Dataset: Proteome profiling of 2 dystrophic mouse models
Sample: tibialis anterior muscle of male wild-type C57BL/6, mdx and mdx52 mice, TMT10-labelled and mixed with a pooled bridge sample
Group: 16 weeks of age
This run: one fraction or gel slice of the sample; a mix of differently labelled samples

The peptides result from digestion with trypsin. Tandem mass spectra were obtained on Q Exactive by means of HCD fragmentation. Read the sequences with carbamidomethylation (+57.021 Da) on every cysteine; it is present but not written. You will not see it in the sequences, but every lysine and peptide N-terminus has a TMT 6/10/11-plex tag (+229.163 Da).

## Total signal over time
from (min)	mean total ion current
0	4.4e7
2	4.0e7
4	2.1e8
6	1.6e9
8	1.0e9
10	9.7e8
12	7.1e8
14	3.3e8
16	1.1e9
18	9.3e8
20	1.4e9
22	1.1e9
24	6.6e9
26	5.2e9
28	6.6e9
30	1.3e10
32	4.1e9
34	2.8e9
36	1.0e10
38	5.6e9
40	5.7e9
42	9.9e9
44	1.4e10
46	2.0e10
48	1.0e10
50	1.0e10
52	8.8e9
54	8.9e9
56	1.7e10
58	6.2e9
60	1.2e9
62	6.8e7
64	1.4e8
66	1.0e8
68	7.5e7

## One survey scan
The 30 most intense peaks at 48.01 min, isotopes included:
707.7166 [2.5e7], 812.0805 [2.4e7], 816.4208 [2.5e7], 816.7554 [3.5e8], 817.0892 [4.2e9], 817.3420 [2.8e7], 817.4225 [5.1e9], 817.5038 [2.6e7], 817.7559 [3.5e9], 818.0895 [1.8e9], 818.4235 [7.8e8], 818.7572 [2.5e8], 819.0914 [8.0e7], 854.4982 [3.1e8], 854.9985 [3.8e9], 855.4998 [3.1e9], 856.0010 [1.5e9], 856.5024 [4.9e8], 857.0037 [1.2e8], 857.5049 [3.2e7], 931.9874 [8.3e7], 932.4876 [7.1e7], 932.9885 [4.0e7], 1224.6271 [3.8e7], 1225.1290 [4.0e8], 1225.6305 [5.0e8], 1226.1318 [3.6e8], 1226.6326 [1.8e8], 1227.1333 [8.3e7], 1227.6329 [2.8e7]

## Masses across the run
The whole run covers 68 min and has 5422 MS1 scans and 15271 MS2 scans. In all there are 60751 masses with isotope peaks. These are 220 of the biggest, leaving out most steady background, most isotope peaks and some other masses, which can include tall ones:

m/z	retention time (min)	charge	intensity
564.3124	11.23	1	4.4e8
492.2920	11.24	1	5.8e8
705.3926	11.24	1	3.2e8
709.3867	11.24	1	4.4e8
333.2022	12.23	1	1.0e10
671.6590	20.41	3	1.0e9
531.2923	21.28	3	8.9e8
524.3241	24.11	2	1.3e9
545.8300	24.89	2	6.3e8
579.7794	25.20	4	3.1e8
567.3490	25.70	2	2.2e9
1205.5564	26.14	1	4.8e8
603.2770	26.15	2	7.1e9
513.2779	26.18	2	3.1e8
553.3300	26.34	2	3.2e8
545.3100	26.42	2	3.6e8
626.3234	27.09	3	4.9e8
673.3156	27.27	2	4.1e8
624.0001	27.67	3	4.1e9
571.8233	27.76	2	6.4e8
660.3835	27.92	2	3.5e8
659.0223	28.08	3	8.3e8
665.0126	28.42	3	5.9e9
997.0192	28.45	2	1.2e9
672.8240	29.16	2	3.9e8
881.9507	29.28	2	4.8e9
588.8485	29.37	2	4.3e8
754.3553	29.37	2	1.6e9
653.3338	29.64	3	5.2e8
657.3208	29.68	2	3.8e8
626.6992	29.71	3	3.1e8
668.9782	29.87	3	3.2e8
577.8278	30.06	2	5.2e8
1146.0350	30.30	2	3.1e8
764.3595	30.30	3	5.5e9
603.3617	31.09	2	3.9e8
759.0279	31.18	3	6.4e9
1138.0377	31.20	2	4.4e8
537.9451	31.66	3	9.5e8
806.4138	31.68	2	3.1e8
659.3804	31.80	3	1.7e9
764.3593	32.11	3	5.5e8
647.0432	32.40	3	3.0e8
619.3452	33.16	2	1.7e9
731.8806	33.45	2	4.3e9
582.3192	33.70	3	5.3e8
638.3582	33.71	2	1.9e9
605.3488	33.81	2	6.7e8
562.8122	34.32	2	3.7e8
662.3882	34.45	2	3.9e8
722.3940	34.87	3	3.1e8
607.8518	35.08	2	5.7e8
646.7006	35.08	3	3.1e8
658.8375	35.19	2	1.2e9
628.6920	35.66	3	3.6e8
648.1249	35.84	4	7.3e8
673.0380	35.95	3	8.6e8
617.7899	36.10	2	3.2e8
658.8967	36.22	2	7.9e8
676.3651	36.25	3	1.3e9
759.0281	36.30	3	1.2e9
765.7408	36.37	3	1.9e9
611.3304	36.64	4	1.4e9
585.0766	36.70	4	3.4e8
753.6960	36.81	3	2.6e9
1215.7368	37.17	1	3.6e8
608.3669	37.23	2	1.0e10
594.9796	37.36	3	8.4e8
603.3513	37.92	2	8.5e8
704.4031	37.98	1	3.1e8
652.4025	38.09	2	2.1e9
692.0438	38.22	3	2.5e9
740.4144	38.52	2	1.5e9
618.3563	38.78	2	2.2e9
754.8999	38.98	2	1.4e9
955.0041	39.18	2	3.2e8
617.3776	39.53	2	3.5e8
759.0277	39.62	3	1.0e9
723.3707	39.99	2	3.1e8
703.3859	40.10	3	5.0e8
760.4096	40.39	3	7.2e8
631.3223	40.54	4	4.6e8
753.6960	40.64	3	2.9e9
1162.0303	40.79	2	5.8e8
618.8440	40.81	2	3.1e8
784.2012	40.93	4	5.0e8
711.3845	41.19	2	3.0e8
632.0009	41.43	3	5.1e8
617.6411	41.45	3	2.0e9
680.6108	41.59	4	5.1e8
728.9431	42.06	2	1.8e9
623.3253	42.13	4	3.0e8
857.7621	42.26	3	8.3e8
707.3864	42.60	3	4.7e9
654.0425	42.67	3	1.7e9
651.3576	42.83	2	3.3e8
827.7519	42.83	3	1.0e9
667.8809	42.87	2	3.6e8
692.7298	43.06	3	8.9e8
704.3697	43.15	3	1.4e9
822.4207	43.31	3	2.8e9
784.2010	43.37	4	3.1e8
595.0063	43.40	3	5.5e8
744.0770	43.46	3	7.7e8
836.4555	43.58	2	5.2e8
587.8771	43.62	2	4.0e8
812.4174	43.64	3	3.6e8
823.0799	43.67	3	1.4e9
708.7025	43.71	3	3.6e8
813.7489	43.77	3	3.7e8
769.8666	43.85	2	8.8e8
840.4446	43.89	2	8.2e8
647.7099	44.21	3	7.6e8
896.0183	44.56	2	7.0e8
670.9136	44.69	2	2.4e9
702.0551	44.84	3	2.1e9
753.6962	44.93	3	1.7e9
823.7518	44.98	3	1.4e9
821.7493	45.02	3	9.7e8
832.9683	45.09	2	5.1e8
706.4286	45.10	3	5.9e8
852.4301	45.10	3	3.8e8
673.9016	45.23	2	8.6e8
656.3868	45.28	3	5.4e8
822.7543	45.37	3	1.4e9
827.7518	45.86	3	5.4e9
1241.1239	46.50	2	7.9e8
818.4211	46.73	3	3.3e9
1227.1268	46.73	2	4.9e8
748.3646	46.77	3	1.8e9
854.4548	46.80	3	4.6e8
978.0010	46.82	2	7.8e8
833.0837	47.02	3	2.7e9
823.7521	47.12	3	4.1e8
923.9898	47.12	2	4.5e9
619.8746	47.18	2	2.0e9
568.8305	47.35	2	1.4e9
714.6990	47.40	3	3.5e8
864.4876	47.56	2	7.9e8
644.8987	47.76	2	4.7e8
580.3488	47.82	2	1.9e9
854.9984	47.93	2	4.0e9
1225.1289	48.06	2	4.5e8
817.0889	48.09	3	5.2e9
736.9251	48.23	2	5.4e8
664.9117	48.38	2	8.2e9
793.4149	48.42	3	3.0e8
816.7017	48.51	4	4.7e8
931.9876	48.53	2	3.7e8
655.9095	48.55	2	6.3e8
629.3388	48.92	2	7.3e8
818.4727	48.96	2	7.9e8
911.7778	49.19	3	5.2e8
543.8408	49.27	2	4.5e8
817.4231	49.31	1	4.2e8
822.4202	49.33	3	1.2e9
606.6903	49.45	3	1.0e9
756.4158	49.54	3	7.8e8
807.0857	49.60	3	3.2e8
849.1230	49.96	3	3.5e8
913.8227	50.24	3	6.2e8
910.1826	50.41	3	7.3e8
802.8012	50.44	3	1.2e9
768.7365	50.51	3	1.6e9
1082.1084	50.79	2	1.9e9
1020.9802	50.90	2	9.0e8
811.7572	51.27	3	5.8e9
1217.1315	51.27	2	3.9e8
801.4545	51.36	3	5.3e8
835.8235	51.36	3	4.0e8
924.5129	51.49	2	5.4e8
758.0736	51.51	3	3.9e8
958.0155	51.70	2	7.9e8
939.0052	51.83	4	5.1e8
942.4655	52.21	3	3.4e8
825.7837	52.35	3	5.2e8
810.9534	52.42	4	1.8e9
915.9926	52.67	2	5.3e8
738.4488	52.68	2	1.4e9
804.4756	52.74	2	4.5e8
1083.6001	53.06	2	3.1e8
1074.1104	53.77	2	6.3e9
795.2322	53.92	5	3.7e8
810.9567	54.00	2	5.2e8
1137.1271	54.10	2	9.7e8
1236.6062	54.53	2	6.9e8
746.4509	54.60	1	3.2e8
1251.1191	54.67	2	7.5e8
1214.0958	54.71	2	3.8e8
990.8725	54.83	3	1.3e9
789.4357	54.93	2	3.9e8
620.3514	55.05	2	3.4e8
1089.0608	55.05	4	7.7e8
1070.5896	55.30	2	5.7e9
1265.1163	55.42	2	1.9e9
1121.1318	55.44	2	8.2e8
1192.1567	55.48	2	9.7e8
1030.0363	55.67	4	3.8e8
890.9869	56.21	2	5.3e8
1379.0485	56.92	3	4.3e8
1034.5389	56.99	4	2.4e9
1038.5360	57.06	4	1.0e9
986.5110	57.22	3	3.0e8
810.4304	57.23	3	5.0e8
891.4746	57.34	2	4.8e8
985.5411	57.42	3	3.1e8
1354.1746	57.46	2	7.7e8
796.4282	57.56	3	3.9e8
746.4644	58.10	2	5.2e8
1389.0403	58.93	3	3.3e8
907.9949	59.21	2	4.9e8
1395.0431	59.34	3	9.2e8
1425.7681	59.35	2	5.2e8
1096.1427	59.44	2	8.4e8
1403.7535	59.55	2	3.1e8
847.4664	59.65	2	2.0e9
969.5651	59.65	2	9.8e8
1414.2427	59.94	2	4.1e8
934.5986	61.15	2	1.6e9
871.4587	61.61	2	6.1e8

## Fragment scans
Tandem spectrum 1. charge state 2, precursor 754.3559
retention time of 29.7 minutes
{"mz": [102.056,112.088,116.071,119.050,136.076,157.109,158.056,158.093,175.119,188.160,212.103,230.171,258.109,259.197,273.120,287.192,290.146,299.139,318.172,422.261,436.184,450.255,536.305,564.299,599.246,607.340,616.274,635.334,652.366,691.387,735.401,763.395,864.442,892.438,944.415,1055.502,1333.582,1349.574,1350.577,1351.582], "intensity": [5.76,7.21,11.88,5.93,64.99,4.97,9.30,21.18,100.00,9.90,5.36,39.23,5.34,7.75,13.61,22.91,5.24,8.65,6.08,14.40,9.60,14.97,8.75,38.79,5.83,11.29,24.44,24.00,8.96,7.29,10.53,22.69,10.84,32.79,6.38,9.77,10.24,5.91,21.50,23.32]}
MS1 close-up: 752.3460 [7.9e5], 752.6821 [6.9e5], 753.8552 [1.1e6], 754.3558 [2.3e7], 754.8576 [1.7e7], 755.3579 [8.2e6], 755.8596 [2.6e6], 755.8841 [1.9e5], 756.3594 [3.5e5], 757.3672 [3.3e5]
Possible identities:
1. GYNAQEYYDR (prob. 99%)
Source protein: Glycogen phosphorylase, muscle form (Pygm, Q9WUB3)
Peaks accounted for: 102.06: imm(E); 112.09: imm(R-NH3); 136.08: imm(Y); 157.11: y_1-H2O; 158.09: y_1-NH3; 175.12: y_1; 230.17: whole tag; 258.11: internal-QE; 259.20: a_1; 273.12: y_2-NH3; 287.19: b_1; 290.15: y_2; 422.26: a_2; 436.18: y_3-NH3; 450.26: b_2; 536.31: a_3; 564.30: b_3; 599.25: y_4-NH3; 607.34: a_4; 616.27: y_4; 635.33: b_4; 735.40: a_5; 763.40: b_5; 864.44: a_6; 892.44: b_6; 944.42: y_7; 1055.50: b_7; 1333.58: b_9

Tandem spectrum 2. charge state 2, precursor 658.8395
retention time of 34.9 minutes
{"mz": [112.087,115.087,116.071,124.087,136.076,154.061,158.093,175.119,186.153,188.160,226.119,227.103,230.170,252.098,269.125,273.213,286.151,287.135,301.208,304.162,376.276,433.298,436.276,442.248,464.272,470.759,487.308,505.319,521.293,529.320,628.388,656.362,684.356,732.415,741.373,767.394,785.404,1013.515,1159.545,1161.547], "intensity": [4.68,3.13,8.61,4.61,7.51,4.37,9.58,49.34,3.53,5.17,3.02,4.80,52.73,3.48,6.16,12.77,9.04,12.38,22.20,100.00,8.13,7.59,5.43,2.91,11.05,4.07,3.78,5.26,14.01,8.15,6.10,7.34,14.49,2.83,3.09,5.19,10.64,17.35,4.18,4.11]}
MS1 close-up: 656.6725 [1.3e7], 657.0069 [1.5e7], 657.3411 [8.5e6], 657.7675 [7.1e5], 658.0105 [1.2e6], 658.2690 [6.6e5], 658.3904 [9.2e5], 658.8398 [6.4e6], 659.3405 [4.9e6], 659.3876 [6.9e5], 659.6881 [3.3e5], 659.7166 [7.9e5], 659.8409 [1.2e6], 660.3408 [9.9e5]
Possible identities:
1. AYGYTLDER (prob. 99%)
Source protein: Nebulin (Neb, A0A571BF58)
Peaks accounted for: 112.09: imm(R-NH3); 136.08: imm(Y); 158.09: y_1-NH3; 175.12: y_1; 230.17: whole tag; 273.21: a_1; 286.15: y_2-H2O; 287.14: y_2-NH3; 301.21: b_1; 304.16: y_2; 436.28: a_2; 464.27: b_2; 521.29: b_3; 656.36: a_4; 684.36: b_4; 767.39: b_5-H2O; 785.40: b_5; 1013.52: b_7

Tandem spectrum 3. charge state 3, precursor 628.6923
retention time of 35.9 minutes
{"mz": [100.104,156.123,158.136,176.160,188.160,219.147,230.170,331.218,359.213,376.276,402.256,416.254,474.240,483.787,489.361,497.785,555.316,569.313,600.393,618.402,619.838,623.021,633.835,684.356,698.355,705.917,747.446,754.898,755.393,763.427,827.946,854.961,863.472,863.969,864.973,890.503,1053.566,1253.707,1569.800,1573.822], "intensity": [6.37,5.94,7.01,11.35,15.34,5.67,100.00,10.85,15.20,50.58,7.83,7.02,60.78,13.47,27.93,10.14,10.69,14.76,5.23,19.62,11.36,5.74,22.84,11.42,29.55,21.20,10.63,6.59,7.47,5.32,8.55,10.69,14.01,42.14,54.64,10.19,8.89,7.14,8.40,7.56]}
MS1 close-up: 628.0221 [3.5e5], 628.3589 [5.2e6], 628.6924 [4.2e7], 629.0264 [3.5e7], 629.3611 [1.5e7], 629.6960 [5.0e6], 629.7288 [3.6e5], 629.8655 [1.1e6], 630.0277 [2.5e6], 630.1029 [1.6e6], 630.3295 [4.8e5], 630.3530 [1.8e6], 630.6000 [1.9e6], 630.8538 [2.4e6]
Possible identities:
1. EDKYE[+14.0157]EEIK (prob. 90%)
Source protein: Tropomyosin alpha-1 chain (Tpm1, P58771) (or a close relative)
Peaks accounted for: 230.17: whole tag; 331.22: a_1; 359.21: b_1; 376.28: y_1; 416.25: b_3++; 474.24: b_2; 489.36: y_2; 497.79: b_4++; 569.31: b_5++; 600.39: y_3-H2O; 618.40: y_3; 623.02: precursor-NH3+++; 633.84: b_6++; 698.36: b_7++; 705.92: y_7++; 747.45: y_4; 754.90: b_8++; 755.39: b_8++ M+1; 763.43: y_8++; 890.50: y_5; 1053.57: y_6

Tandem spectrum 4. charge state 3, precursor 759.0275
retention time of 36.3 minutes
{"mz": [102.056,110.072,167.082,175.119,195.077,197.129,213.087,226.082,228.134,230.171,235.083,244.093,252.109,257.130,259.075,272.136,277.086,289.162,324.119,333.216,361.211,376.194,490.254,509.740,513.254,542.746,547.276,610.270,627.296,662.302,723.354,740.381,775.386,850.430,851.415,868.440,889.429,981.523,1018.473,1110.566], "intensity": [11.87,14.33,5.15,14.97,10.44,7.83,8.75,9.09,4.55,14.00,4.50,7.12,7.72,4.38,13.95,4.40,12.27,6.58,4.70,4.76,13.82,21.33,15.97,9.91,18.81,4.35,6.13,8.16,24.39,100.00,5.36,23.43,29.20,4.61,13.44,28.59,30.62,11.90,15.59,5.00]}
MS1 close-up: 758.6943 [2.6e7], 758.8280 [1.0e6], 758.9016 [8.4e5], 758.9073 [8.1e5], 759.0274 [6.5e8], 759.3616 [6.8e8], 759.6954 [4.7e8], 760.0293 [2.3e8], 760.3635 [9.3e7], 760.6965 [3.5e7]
Possible identities:
1. MEGDLNEM[+15.9949]EIQLNHSNR (prob. 99%)
Source protein: Myosin-1 (Myh1, Q5SX40) (or a close relative)
Peaks accounted for: 102.06: imm(E); 110.07: imm(H); 175.12: y_1; 226.08: internal-NE-H2O; 228.13: internal-LN; 230.17: whole tag; 244.09: internal-NE; 252.11: internal-NH; 257.13: y_4++; 259.08: internal-EM[+15.9949]-H2O; 272.14: y_2-NH3; 277.09: internal-EM[+15.9949]; 289.16: y_2; 333.22: a_1; 361.21: b_1; 376.19: y_3; 490.25: b_2; 513.25: y_4; 547.28: b_3; 610.27: y_5-NH3; 627.30: y_5; 662.30: b_4; 723.35: y_6-NH3; 740.38: y_6; 775.39: b_5; 850.43: y_7-H2O; 851.42: y_7-NH3; 868.44: y_7; 889.43: b_6; 981.52: y_8; 1018.47: b_7; 1110.57: y_9

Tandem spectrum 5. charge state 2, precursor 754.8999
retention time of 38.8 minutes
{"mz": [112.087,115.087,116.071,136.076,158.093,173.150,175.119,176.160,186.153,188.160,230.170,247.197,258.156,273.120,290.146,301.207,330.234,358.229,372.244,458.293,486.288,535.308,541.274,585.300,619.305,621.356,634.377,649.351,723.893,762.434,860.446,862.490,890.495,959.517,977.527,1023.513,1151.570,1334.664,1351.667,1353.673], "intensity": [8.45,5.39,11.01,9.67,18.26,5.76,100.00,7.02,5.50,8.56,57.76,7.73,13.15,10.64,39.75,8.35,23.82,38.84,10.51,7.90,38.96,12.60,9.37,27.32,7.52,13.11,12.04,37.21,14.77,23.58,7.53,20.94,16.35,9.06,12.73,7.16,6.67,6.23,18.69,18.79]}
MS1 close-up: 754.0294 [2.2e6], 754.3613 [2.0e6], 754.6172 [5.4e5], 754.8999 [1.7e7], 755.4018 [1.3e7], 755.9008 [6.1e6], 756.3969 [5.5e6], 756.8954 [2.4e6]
Possible identities:
1. QQYLQSIEDR (prob. 99%)
Source protein: Succinate dehydrogenase [ubiquinone] iron-sulfur subunit, mitochondrial (Sdhb, Q9CQA3)
Peaks accounted for: 112.09: imm(R-NH3); 136.08: imm(Y); 158.09: y_1-NH3; 175.12: y_1; 230.17: whole tag; 273.12: y_2-NH3; 290.15: y_2; 330.23: a_1; 358.23: b_1; 458.29: a_2; 486.29: b_2; 619.31: y_5; 621.36: a_3; 649.35: b_3; 762.43: b_4; 860.45: y_7; 890.50: b_5; 959.52: b_6-H2O; 977.53: b_6; 1023.51: y_8; 1151.57: y_9

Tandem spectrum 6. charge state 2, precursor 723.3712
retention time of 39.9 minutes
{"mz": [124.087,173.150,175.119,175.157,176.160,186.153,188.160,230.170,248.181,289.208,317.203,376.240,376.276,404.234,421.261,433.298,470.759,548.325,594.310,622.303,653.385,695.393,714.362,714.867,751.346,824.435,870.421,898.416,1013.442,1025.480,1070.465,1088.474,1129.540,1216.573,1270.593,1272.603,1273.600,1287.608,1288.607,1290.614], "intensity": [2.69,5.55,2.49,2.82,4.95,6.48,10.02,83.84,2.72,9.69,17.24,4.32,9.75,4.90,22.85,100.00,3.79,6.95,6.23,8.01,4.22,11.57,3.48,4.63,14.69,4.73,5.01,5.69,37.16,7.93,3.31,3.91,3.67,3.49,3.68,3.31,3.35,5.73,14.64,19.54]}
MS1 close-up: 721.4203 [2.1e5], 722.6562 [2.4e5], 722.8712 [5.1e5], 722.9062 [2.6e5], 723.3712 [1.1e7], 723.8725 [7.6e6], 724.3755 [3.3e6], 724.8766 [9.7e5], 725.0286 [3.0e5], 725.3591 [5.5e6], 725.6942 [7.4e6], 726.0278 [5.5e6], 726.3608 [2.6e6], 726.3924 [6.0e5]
Possible identities:
1. SSW[+31.9898]EFDGK (prob. 90%)
Source protein: Titin (Ttn, A2ASS6)
Peaks accounted for: 230.17: whole tag; 289.21: a_1; 317.20: b_1; 376.24: a_2; 376.28: y_1; 404.23: b_2; 433.30: y_2; 548.33: y_3; 594.31: a_3; 622.30: b_3; 695.39: y_4; 714.36: precursor-H2O++; 714.87: precursor-H2O++ M+1; 751.35: b_4; 824.44: y_5; 870.42: a_5; 898.42: b_5; 1013.44: b_6; 1025.48: y_6-NH3; 1070.47: b_7; 1129.54: y_7

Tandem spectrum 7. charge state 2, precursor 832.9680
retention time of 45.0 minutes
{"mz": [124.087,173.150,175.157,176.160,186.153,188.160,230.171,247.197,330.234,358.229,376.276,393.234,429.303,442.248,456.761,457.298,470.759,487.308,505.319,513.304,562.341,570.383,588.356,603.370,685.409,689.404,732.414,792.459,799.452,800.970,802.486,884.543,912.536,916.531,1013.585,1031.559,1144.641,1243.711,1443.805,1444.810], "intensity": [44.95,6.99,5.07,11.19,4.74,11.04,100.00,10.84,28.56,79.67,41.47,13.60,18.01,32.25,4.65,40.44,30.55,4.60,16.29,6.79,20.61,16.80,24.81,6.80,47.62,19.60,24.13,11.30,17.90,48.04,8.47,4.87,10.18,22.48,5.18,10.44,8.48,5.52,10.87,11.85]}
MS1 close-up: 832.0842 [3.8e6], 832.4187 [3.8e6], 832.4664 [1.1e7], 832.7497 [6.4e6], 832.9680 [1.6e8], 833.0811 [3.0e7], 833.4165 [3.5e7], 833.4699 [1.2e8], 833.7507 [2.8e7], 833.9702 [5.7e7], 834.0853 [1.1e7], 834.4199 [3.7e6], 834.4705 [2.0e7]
Possible identities:
1. QVLDNLTM[+15.9949]EK (prob. 99%)
Source protein: Keratin, type I cytoskeletal 9 (KRT9, P35527, Homo sapiens) (or a close relative), a common contaminant
Peaks accounted for: 230.17: whole tag; 330.23: a_1; 358.23: b_1; 376.28: y_1; 429.30: a_2; 457.30: b_2; 487.31: y_2-H2O; 505.32: y_2; 570.38: b_3; 588.36: y_3-CH4SO; 685.41: b_4; 689.40: y_4-CH4SO; 799.45: b_5; 800.97: precursor-CH4SO++; 802.49: y_5-CH4SO; 884.54: a_6; 912.54: b_6; 916.53: y_6-CH4SO; 1013.59: b_7; 1031.56: y_7-CH4SO; 1144.64: y_8-CH4SO; 1243.71: y_9-CH4SO

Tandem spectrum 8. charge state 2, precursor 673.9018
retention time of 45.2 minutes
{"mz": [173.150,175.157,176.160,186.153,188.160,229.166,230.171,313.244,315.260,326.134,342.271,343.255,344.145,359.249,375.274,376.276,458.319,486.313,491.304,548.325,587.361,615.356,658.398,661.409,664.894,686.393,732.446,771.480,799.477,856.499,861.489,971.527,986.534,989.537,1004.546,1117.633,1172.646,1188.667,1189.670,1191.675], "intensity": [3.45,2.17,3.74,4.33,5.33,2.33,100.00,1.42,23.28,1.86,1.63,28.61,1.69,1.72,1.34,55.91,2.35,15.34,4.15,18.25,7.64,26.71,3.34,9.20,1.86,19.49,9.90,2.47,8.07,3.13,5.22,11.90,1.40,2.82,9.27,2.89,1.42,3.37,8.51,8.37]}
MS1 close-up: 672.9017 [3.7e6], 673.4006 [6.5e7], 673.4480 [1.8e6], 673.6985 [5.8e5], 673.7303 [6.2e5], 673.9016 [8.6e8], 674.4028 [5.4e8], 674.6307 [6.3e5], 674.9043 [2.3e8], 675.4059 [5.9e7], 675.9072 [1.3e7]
Possible identities:
1. IE[+14.0157]EALGDK (prob. 90%)
Source protein: Beta-enolase (Eno3, P21550)
Peaks accounted for: 230.17: whole tag; 315.26: a_1; 326.13: internal-E[+14.0157]EA-H2O; 343.26: b_1; 344.15: internal-E[+14.0157]EA; 359.25: y_1-NH3; 376.28: y_1; 458.32: a_2; 486.31: b_2; 491.30: y_2; 548.33: y_3; 587.36: a_3; 615.36: b_3; 658.40: a_4; 661.41: y_4; 664.89: precursor-H2O++; 686.39: b_4; 732.45: y_5; 771.48: a_5; 799.48: b_5; 856.50: b_6; 861.49: y_6; 971.53: b_7; 986.53: y_7-H2O; 1004.55: y_7

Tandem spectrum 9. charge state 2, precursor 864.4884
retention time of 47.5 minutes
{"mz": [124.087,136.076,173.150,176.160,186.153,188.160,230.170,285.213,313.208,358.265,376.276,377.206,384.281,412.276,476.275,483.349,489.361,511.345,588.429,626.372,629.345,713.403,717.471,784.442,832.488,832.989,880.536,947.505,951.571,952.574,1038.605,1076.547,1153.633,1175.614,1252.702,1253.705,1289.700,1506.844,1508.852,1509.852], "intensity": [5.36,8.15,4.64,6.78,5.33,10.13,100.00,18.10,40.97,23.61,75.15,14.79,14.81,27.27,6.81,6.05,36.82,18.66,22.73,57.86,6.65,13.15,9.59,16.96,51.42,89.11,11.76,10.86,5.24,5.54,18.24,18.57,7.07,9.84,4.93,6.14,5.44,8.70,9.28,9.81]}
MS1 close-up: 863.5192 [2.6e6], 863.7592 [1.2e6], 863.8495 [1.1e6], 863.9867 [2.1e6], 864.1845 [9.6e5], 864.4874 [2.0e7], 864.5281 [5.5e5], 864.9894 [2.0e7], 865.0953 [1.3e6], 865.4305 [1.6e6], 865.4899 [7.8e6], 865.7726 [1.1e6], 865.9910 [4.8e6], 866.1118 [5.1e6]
Possible identities:
1. M[+15.9949]VVDSAYEVIK (prob. 99%)
Source protein: L-lactate dehydrogenase B chain (Ldhb, P16125)
Peaks accounted for: 136.08: imm(Y); 230.17: whole tag; 358.27: y_1-H2O; 376.28: y_1; 377.21: b_1; 412.28: b_2-CH4SO; 476.28: b_2; 489.36: y_2; 511.35: b_3-CH4SO; 588.43: y_3; 626.37: b_4-CH4SO; 713.40: b_5-CH4SO; 717.47: y_4; 784.44: b_6-CH4SO; 832.49: precursor-CH4SO++; 832.99: precursor-CH4SO++ M+1; 880.54: y_5; 947.51: b_7-CH4SO; 951.57: y_6; 952.57: y_6 M+1; 1038.61: y_7; 1076.55: b_8-CH4SO; 1153.63: y_8; 1175.61: b_9-CH4SO; 1252.70: y_9; 1253.71: y_9 M+1

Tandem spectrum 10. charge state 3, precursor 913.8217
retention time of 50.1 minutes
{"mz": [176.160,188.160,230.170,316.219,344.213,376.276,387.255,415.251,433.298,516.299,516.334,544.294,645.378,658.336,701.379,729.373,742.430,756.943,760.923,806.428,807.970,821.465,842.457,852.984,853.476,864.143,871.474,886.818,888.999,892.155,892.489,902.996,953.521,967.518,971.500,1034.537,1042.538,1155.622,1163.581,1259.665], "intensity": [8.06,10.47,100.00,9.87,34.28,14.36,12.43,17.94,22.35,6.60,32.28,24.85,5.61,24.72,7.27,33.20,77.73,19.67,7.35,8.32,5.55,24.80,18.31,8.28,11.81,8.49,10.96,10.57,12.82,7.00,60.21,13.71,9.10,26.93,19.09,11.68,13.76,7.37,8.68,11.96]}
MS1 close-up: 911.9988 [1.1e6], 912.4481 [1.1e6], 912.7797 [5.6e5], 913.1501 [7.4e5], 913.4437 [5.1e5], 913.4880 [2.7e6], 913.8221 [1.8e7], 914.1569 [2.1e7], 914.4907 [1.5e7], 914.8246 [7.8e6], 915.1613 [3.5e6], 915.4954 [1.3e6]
Possible identities:
1. NAENAIEALKEYEPEM[+15.9949]GK (prob. 99%)
Source protein: Sarcoplasmic/endoplasmic reticulum calcium ATPase 1 (Atp2a1, Q8R429) (or a close relative)
Peaks accounted for: 230.17: whole tag; 316.22: a_1; 344.21: b_1; 376.28: y_1; 387.26: a_2; 415.25: b_2; 433.30: y_2; 516.30: a_3; 516.33: y_3-CH4SO; 544.29: b_3; 645.38: y_4-CH4SO; 658.34: b_4; 701.38: a_5; 729.37: b_5; 742.43: y_5-CH4SO; 756.94: b_10++; 806.43: y_5; 821.47: b_11++; 842.46: b_6; 871.47: y_6-CH4SO; 892.49: precursor-CH4SO+++; 903.00: b_12++; 967.52: b_13++; 971.50: b_7; 1034.54: y_7-CH4SO; 1042.54: b_8; 1155.62: b_9; 1163.58: y_8-CH4SO

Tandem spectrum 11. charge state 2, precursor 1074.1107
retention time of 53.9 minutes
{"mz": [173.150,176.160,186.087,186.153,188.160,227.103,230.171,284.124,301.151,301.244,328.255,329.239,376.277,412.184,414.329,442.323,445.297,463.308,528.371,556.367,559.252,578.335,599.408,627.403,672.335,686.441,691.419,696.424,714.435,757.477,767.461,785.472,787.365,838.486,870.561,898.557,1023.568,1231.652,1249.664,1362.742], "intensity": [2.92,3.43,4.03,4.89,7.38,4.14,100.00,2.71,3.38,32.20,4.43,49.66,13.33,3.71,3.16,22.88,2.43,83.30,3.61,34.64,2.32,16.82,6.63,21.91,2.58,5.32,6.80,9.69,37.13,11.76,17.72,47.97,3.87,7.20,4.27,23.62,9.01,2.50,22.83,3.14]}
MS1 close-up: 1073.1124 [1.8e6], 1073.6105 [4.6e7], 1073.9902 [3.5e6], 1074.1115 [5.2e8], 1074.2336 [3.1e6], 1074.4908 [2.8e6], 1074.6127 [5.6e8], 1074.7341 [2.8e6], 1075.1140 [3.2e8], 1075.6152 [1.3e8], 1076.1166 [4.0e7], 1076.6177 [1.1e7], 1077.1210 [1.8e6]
Possible identities:
1. VLNASAIPEGQFIDSK (prob. 99%)
Source protein: Myosin-4 (Myh4, Q5SX39) (or a close relative)
Peaks accounted for: 186.09: internal-NA; 227.10: internal-PE; 230.17: whole tag; 284.12: internal-PEG; 301.24: a_1; 329.24: b_1; 376.28: y_1; 412.18: internal-PEGQ; 414.33: a_2; 442.32: b_2; 445.30: y_2-H2O; 463.31: y_2; 528.37: a_3; 556.37: b_3; 559.25: internal-PEGQF; 578.34: y_3; 599.41: a_4; 627.40: b_4; 672.34: internal-PEGQFI; 686.44: a_5; 691.42: y_4; 696.42: b_5-H2O; 714.44: b_5; 757.48: a_6; 767.46: b_6-H2O; 785.47: b_6; 838.49: y_5; 870.56: a_7; 898.56: b_7; 1023.57: y_7; 1231.65: y_9-H2O; 1249.66: y_9; 1362.74: y_10

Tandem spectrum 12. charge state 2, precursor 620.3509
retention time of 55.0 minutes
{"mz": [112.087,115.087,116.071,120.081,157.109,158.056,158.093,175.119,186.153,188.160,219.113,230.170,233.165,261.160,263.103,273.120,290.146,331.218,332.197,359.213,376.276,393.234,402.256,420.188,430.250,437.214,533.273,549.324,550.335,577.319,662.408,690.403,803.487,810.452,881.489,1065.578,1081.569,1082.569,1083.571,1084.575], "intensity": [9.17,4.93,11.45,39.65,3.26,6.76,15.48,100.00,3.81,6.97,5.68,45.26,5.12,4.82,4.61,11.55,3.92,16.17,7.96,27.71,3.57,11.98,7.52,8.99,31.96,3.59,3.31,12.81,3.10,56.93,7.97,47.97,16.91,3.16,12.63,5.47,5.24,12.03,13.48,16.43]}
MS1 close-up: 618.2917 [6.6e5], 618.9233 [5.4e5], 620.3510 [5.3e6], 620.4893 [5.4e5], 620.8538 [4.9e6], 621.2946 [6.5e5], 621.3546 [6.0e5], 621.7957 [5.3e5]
Possible identities:
1. EAFLLFDR (prob. 99%)
Source protein: Myosin light chain 1/3, skeletal muscle isoform (Myl1, P05977) (or a close relative)
Peaks accounted for: 112.09: imm(R-NH3); 120.08: imm(F); 157.11: y_1-H2O; 158.09: y_1-NH3; 175.12: y_1; 219.11: internal-AF; 230.17: whole tag; 233.17: internal-FL-CO; 261.16: internal-FL; 263.10: internal-FD; 273.12: y_2-NH3; 290.15: y_2; 331.22: a_1; 332.20: y_5++; 359.21: b_1; 402.26: a_2; 420.19: y_3-NH3; 430.25: b_2; 437.21: y_3; 533.27: y_4-NH3; 549.32: a_3; 577.32: b_3; 662.41: a_4; 690.40: b_4; 803.49: b_5; 810.45: y_6; 881.49: y_7; 1065.58: b_7

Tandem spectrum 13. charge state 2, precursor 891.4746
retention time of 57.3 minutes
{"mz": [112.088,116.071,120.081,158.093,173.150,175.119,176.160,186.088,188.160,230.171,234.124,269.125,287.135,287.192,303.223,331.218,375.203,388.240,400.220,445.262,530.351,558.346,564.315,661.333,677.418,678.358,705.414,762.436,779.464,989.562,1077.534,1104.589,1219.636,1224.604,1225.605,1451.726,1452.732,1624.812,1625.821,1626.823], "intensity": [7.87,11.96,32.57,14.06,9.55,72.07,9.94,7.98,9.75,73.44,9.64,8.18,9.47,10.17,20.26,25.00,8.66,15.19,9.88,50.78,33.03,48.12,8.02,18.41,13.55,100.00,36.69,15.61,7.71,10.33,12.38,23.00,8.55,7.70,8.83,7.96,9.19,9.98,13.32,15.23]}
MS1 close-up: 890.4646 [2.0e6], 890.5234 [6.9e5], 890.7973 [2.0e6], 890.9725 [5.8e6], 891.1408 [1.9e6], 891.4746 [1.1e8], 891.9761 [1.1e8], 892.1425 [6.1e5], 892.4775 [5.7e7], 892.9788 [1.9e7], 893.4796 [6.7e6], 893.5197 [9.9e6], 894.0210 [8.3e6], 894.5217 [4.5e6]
Possible identities:
1. TGGLFGQVDNFLER (prob. 99%)
Source protein: Voltage-dependent L-type calcium channel subunit alpha-1S (Cacna1s, Q02789)
Peaks accounted for: 112.09: imm(R-NH3); 120.08: imm(F); 158.09: y_1-NH3; 175.12: y_1; 186.09: internal-GQ; 230.17: whole tag; 287.14: y_2-NH3; 303.22: a_1; 331.22: b_1; 375.20: internal-NFL; 388.24: b_2; 400.22: y_3-NH3; 445.26: b_3; 530.35: a_4; 558.35: b_4; 564.32: y_4; 661.33: y_5-NH3; 677.42: a_5; 678.36: y_5; 705.41: b_5; 762.44: b_6; 989.56: b_8; 1077.53: y_9; 1104.59: b_9; 1224.60: y_10; 1225.61: y_10 M+1; 1451.73: y_13; 1452.73: y_13 M+1

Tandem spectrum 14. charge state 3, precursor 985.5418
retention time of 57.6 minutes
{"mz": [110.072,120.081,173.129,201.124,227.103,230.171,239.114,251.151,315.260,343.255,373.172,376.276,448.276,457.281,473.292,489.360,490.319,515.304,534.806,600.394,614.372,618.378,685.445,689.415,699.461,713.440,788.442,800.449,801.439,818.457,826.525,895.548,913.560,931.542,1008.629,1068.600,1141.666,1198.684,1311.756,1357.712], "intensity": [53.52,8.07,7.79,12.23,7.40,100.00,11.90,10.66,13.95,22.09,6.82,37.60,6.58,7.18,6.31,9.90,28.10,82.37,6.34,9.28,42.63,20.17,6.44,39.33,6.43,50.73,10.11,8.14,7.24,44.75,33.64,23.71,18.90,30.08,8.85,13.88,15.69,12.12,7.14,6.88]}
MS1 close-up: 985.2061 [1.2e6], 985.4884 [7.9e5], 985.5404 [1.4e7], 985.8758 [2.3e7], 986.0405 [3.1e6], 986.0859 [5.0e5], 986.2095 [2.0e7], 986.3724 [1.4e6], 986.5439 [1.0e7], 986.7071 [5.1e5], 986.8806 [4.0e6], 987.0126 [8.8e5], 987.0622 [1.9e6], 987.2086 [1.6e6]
Possible identities:
1. IGDVVLSIDGISAQGMTHLEAQNK (prob. 99%)
Source protein: PDZ and LIM domain protein 5 (Pdlim5, Q8CI51)
Peaks accounted for: 110.07: imm(H); 173.13: internal-LS-CO; 201.12: internal-LS; 230.17: whole tag; 239.11: internal-TH; 251.15: internal-HL; 315.26: a_1; 343.26: b_1; 373.17: internal-SIDG; 376.28: y_1; 473.29: y_2-NH3; 490.32: y_2; 515.30: b_3; 534.81: y_7++; 614.37: b_4; 618.38: y_3; 685.45: a_5; 689.42: y_4; 713.44: b_5; 800.45: y_5-H2O; 801.44: y_5-NH3; 818.46: y_5; 826.53: b_6; 895.55: b_7-H2O; 913.56: b_7; 931.54: y_6; 1008.63: b_8-H2O; 1068.60: y_7; 1141.67: b_9; 1198.68: b_10; 1357.71: y_10

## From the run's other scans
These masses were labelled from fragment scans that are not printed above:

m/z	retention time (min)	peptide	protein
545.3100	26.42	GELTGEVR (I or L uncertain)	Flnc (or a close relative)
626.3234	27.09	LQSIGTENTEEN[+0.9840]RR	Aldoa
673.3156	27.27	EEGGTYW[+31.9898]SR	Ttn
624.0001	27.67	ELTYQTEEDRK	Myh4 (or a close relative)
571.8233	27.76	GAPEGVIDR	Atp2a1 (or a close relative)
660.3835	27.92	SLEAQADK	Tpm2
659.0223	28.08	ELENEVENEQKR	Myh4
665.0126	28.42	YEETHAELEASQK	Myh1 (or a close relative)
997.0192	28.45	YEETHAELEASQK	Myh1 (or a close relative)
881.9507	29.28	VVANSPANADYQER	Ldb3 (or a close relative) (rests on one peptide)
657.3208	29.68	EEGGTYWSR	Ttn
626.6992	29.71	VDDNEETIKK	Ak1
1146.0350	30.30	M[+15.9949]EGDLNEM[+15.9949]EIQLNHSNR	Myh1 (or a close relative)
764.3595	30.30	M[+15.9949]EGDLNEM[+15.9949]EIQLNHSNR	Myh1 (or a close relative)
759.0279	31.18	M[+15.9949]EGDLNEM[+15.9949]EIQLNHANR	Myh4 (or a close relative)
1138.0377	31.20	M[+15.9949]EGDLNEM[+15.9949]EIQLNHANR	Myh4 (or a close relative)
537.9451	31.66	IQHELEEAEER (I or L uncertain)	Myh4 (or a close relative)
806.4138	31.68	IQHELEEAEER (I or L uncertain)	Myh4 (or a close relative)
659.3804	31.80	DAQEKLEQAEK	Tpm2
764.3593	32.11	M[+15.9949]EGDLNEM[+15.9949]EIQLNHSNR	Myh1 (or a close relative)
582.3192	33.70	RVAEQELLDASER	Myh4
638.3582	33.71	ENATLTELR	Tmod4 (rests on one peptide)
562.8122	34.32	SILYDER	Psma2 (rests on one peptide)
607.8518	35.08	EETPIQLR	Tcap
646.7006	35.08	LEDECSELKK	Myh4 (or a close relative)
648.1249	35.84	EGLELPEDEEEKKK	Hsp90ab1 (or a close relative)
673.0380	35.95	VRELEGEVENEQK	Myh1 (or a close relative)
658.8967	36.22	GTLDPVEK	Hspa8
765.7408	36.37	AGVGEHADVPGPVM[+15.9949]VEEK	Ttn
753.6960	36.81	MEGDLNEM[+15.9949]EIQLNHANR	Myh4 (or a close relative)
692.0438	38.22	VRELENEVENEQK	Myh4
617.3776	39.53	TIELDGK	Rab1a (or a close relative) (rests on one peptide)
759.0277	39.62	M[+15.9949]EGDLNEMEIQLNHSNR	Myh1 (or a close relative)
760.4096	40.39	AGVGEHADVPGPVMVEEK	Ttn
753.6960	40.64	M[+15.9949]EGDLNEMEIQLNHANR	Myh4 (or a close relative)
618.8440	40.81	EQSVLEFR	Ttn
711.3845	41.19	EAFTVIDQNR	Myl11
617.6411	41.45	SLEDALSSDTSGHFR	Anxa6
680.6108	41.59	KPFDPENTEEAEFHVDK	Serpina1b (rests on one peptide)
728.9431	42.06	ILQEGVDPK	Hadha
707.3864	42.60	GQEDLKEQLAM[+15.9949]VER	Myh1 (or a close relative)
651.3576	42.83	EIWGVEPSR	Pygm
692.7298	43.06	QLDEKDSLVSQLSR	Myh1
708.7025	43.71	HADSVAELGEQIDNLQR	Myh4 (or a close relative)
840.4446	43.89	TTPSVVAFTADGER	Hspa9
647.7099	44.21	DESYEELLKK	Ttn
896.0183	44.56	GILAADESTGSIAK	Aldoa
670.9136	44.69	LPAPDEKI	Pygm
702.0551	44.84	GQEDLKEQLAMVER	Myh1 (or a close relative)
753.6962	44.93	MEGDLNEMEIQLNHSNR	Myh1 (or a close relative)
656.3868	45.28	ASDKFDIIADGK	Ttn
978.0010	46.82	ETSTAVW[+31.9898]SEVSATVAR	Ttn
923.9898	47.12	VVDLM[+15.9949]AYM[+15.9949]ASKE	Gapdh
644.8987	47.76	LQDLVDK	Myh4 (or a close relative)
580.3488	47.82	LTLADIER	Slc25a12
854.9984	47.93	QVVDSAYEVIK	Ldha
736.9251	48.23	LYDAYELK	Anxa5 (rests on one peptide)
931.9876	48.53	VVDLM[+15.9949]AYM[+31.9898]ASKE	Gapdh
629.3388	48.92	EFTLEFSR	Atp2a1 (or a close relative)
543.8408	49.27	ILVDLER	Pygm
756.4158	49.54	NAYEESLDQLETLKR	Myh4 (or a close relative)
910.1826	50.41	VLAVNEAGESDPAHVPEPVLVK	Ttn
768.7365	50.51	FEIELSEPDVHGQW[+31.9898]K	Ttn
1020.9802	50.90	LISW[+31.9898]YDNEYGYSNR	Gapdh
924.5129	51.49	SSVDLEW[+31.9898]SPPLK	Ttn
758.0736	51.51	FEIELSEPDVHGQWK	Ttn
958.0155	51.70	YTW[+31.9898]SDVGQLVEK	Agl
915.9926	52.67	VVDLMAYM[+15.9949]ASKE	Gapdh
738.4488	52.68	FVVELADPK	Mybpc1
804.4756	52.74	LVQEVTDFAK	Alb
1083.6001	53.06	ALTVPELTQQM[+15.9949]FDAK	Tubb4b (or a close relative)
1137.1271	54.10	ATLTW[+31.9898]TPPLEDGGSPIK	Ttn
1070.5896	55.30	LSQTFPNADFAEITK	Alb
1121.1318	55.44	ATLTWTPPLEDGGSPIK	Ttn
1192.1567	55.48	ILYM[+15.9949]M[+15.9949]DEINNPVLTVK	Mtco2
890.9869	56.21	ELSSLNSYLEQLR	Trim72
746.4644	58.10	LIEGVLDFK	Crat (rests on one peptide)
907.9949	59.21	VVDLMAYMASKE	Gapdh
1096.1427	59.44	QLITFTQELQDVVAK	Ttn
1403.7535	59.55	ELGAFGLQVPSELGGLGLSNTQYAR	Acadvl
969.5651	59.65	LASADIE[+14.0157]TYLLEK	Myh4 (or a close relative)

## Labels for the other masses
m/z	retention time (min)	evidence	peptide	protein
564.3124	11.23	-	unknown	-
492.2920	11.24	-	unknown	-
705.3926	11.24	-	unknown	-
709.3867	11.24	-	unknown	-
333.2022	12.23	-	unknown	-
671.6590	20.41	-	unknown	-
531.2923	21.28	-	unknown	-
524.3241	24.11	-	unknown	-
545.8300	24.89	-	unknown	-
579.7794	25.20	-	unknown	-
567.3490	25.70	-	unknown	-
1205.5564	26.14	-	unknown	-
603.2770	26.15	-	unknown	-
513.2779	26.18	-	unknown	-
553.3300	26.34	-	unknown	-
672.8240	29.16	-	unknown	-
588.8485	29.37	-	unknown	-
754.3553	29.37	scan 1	GYNAQEYYDR	Pygm
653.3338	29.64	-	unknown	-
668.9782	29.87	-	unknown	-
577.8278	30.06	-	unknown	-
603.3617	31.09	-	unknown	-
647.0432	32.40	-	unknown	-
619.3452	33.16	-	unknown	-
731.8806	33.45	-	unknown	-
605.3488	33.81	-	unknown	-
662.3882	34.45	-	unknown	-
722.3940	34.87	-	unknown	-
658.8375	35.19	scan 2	AYGYTLDER	Neb
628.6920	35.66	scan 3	EDKYE[+14.0157]EEIK	Tpm1 (or a close relative)
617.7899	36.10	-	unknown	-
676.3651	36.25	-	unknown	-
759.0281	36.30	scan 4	MEGDLNEM[+15.9949]EIQLNHSNR	Myh1 (or a close relative)
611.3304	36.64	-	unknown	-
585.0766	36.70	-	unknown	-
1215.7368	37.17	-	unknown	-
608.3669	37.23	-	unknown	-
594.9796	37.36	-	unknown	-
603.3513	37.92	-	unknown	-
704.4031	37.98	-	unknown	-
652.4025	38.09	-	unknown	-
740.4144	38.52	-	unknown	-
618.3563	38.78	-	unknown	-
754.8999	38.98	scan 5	QQYLQSIEDR	Sdhb
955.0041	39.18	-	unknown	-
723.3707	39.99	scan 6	SSW[+31.9898]EFDGK	Ttn
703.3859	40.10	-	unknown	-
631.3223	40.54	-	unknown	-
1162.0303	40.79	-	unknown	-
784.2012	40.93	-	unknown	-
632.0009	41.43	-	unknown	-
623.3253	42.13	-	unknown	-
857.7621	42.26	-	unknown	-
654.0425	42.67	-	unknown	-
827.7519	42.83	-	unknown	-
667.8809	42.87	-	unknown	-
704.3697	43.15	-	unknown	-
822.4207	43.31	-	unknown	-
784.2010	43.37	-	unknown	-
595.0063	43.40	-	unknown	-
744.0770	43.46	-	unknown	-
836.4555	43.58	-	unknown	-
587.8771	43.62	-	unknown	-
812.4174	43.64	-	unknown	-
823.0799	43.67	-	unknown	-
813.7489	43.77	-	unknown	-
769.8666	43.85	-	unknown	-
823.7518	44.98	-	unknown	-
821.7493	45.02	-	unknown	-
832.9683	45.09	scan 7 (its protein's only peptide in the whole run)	QVLDNLTM[+15.9949]EK	KRT9 of Homo sapiens (or a close relative), a contaminant (rests on one peptide)
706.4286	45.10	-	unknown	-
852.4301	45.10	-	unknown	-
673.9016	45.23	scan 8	IE[+14.0157]EALGDK	Eno3
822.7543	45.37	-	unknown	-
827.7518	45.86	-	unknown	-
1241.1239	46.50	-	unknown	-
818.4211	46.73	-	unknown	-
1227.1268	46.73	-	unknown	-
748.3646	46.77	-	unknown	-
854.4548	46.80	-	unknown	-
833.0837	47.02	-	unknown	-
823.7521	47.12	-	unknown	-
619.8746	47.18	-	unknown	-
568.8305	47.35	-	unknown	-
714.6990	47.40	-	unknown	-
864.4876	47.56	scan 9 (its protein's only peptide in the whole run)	M[+15.9949]VVDSAYEVIK	Ldhb (rests on one peptide)
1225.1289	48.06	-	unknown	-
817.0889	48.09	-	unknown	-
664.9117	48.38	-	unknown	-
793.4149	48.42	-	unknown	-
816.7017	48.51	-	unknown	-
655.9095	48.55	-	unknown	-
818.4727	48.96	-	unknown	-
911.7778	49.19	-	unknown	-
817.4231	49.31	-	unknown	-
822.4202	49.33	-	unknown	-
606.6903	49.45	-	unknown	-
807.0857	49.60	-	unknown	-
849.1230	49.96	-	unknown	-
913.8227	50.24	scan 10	NAENAIEALKEYEPEM[+15.9949]GK	Atp2a1 (or a close relative)
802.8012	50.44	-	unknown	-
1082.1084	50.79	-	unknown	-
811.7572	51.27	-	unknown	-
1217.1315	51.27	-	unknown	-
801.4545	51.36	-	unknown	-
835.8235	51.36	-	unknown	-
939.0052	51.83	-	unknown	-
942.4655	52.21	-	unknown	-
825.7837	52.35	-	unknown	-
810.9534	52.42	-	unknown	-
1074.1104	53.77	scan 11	VLNASAIPEGQFIDSK	Myh4 (or a close relative)
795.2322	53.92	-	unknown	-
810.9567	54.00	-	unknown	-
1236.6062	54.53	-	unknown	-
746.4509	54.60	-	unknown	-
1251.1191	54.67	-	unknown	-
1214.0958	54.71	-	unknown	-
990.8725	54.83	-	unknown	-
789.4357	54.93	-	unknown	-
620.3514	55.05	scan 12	EAFLLFDR	Myl1 (or a close relative)
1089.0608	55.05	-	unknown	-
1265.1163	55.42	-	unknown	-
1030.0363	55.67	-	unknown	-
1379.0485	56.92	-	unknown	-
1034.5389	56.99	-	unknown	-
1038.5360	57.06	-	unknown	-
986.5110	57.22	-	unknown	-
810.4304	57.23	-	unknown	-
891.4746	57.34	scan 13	TGGLFGQVDNFLER	Cacna1s
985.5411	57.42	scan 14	IGDVVLSIDGISAQGMTHLEAQNK	Pdlim5
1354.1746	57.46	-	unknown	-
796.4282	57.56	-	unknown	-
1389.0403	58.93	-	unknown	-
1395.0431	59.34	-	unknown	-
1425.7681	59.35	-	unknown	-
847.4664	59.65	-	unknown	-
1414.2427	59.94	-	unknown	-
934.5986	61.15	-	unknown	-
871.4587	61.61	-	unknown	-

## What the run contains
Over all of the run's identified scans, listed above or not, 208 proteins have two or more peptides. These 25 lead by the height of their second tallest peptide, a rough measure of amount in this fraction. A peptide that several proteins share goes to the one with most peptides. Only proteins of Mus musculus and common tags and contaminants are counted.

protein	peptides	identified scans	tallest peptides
Myosin-4 (Myh4, Q5SX39)	92	182	6.4e9 6.3e9 4.1e9
Myosin-1 (Myh1, Q5SX40)	29	83	5.9e9 5.5e9 4.7e9
Titin (Ttn, A2ASS6)	186	281	2.3e9 2.0e9 1.9e9
Glycogen phosphorylase, muscle form (Pygm, Q9WUB3)	15	26	2.4e9 1.6e9 4.5e8
Trifunctional enzyme subunit alpha, mitochondrial (Hadha, Q8BMS1)	5	8	1.8e9 9.1e8 4.0e7
Glyceraldehyde-3-phosphate dehydrogenase (Gapdh, P16858)	5	33	4.5e9 9.0e8 6.2e7
Sarcoplasmic/endoplasmic reticulum calcium ATPase 1 (Atp2a1, Q8R429)	18	33	7.3e8 6.4e8 6.2e8
Fructose-bisphosphate aldolase A (Aldoa, P05064)	10	15	7.0e8 4.9e8 1.3e8
Albumin (Alb, P07724)	8	13	5.7e9 4.5e8 2.6e7
Tropomyosin alpha-1 chain (Tpm1, P58771)	20	40	1.2e9 3.6e8 2.3e8
Tropomyosin beta chain (Tpm2, P58774)	10	18	1.7e9 3.5e8 1.1e8
Myosin light chain 1/3, skeletal muscle isoform (Myl1, P05977)	5	20	8.5e9 3.4e8 1.9e7
Nebulin (Neb, A0A571BF58)	60	77	1.2e9 2.5e8 1.7e8
Myosin regulatory light chain 11 (Myl11, P97457)	14	42	3.0e8 2.5e8 2.1e8
Creatine kinase M-type (Ckm, P07310)	11	20	2.1e9 1.7e8 7.7e7
Actin, alpha skeletal muscle (Acta1, P68134)	9	16	1.6e8 1.6e8 4.2e7
Myomesin 2 (Myom2, Q14BI5)	19	22	1.5e8 1.4e8 1.2e8
PDZ and LIM domain protein 5 (Pdlim5, Q8CI51)	6	11	3.1e8 1.4e8 5.0e6
Parvalbumin alpha (Pvalb, P32848)	6	10	2.0e8 1.4e8 7.6e6
Voltage-dependent L-type calcium channel subunit alpha-1S (Cacna1s, Q02789)	3	6	4.8e8 1.3e8 8.8e6
Troponin T, fast skeletal muscle (Tnnt3, Q9QZ47)	9	12	1.6e8 1.1e8 8.5e7
L-lactate dehydrogenase A chain (Ldha, P06151)	4	9	4.0e9 1.0e8 2.3e7
Troponin C, skeletal muscle (Tnnc2, P20801)	9	16	2.6e8 8.5e7 6.7e7
AHNAK nucleoprotein (Ahnak, E9Q616)	10	11	1.1e8 6.3e7 4.6e7
Alpha-actinin-3 (Actn3, O88990)	19	23	7.9e7 5.9e7 4.8e7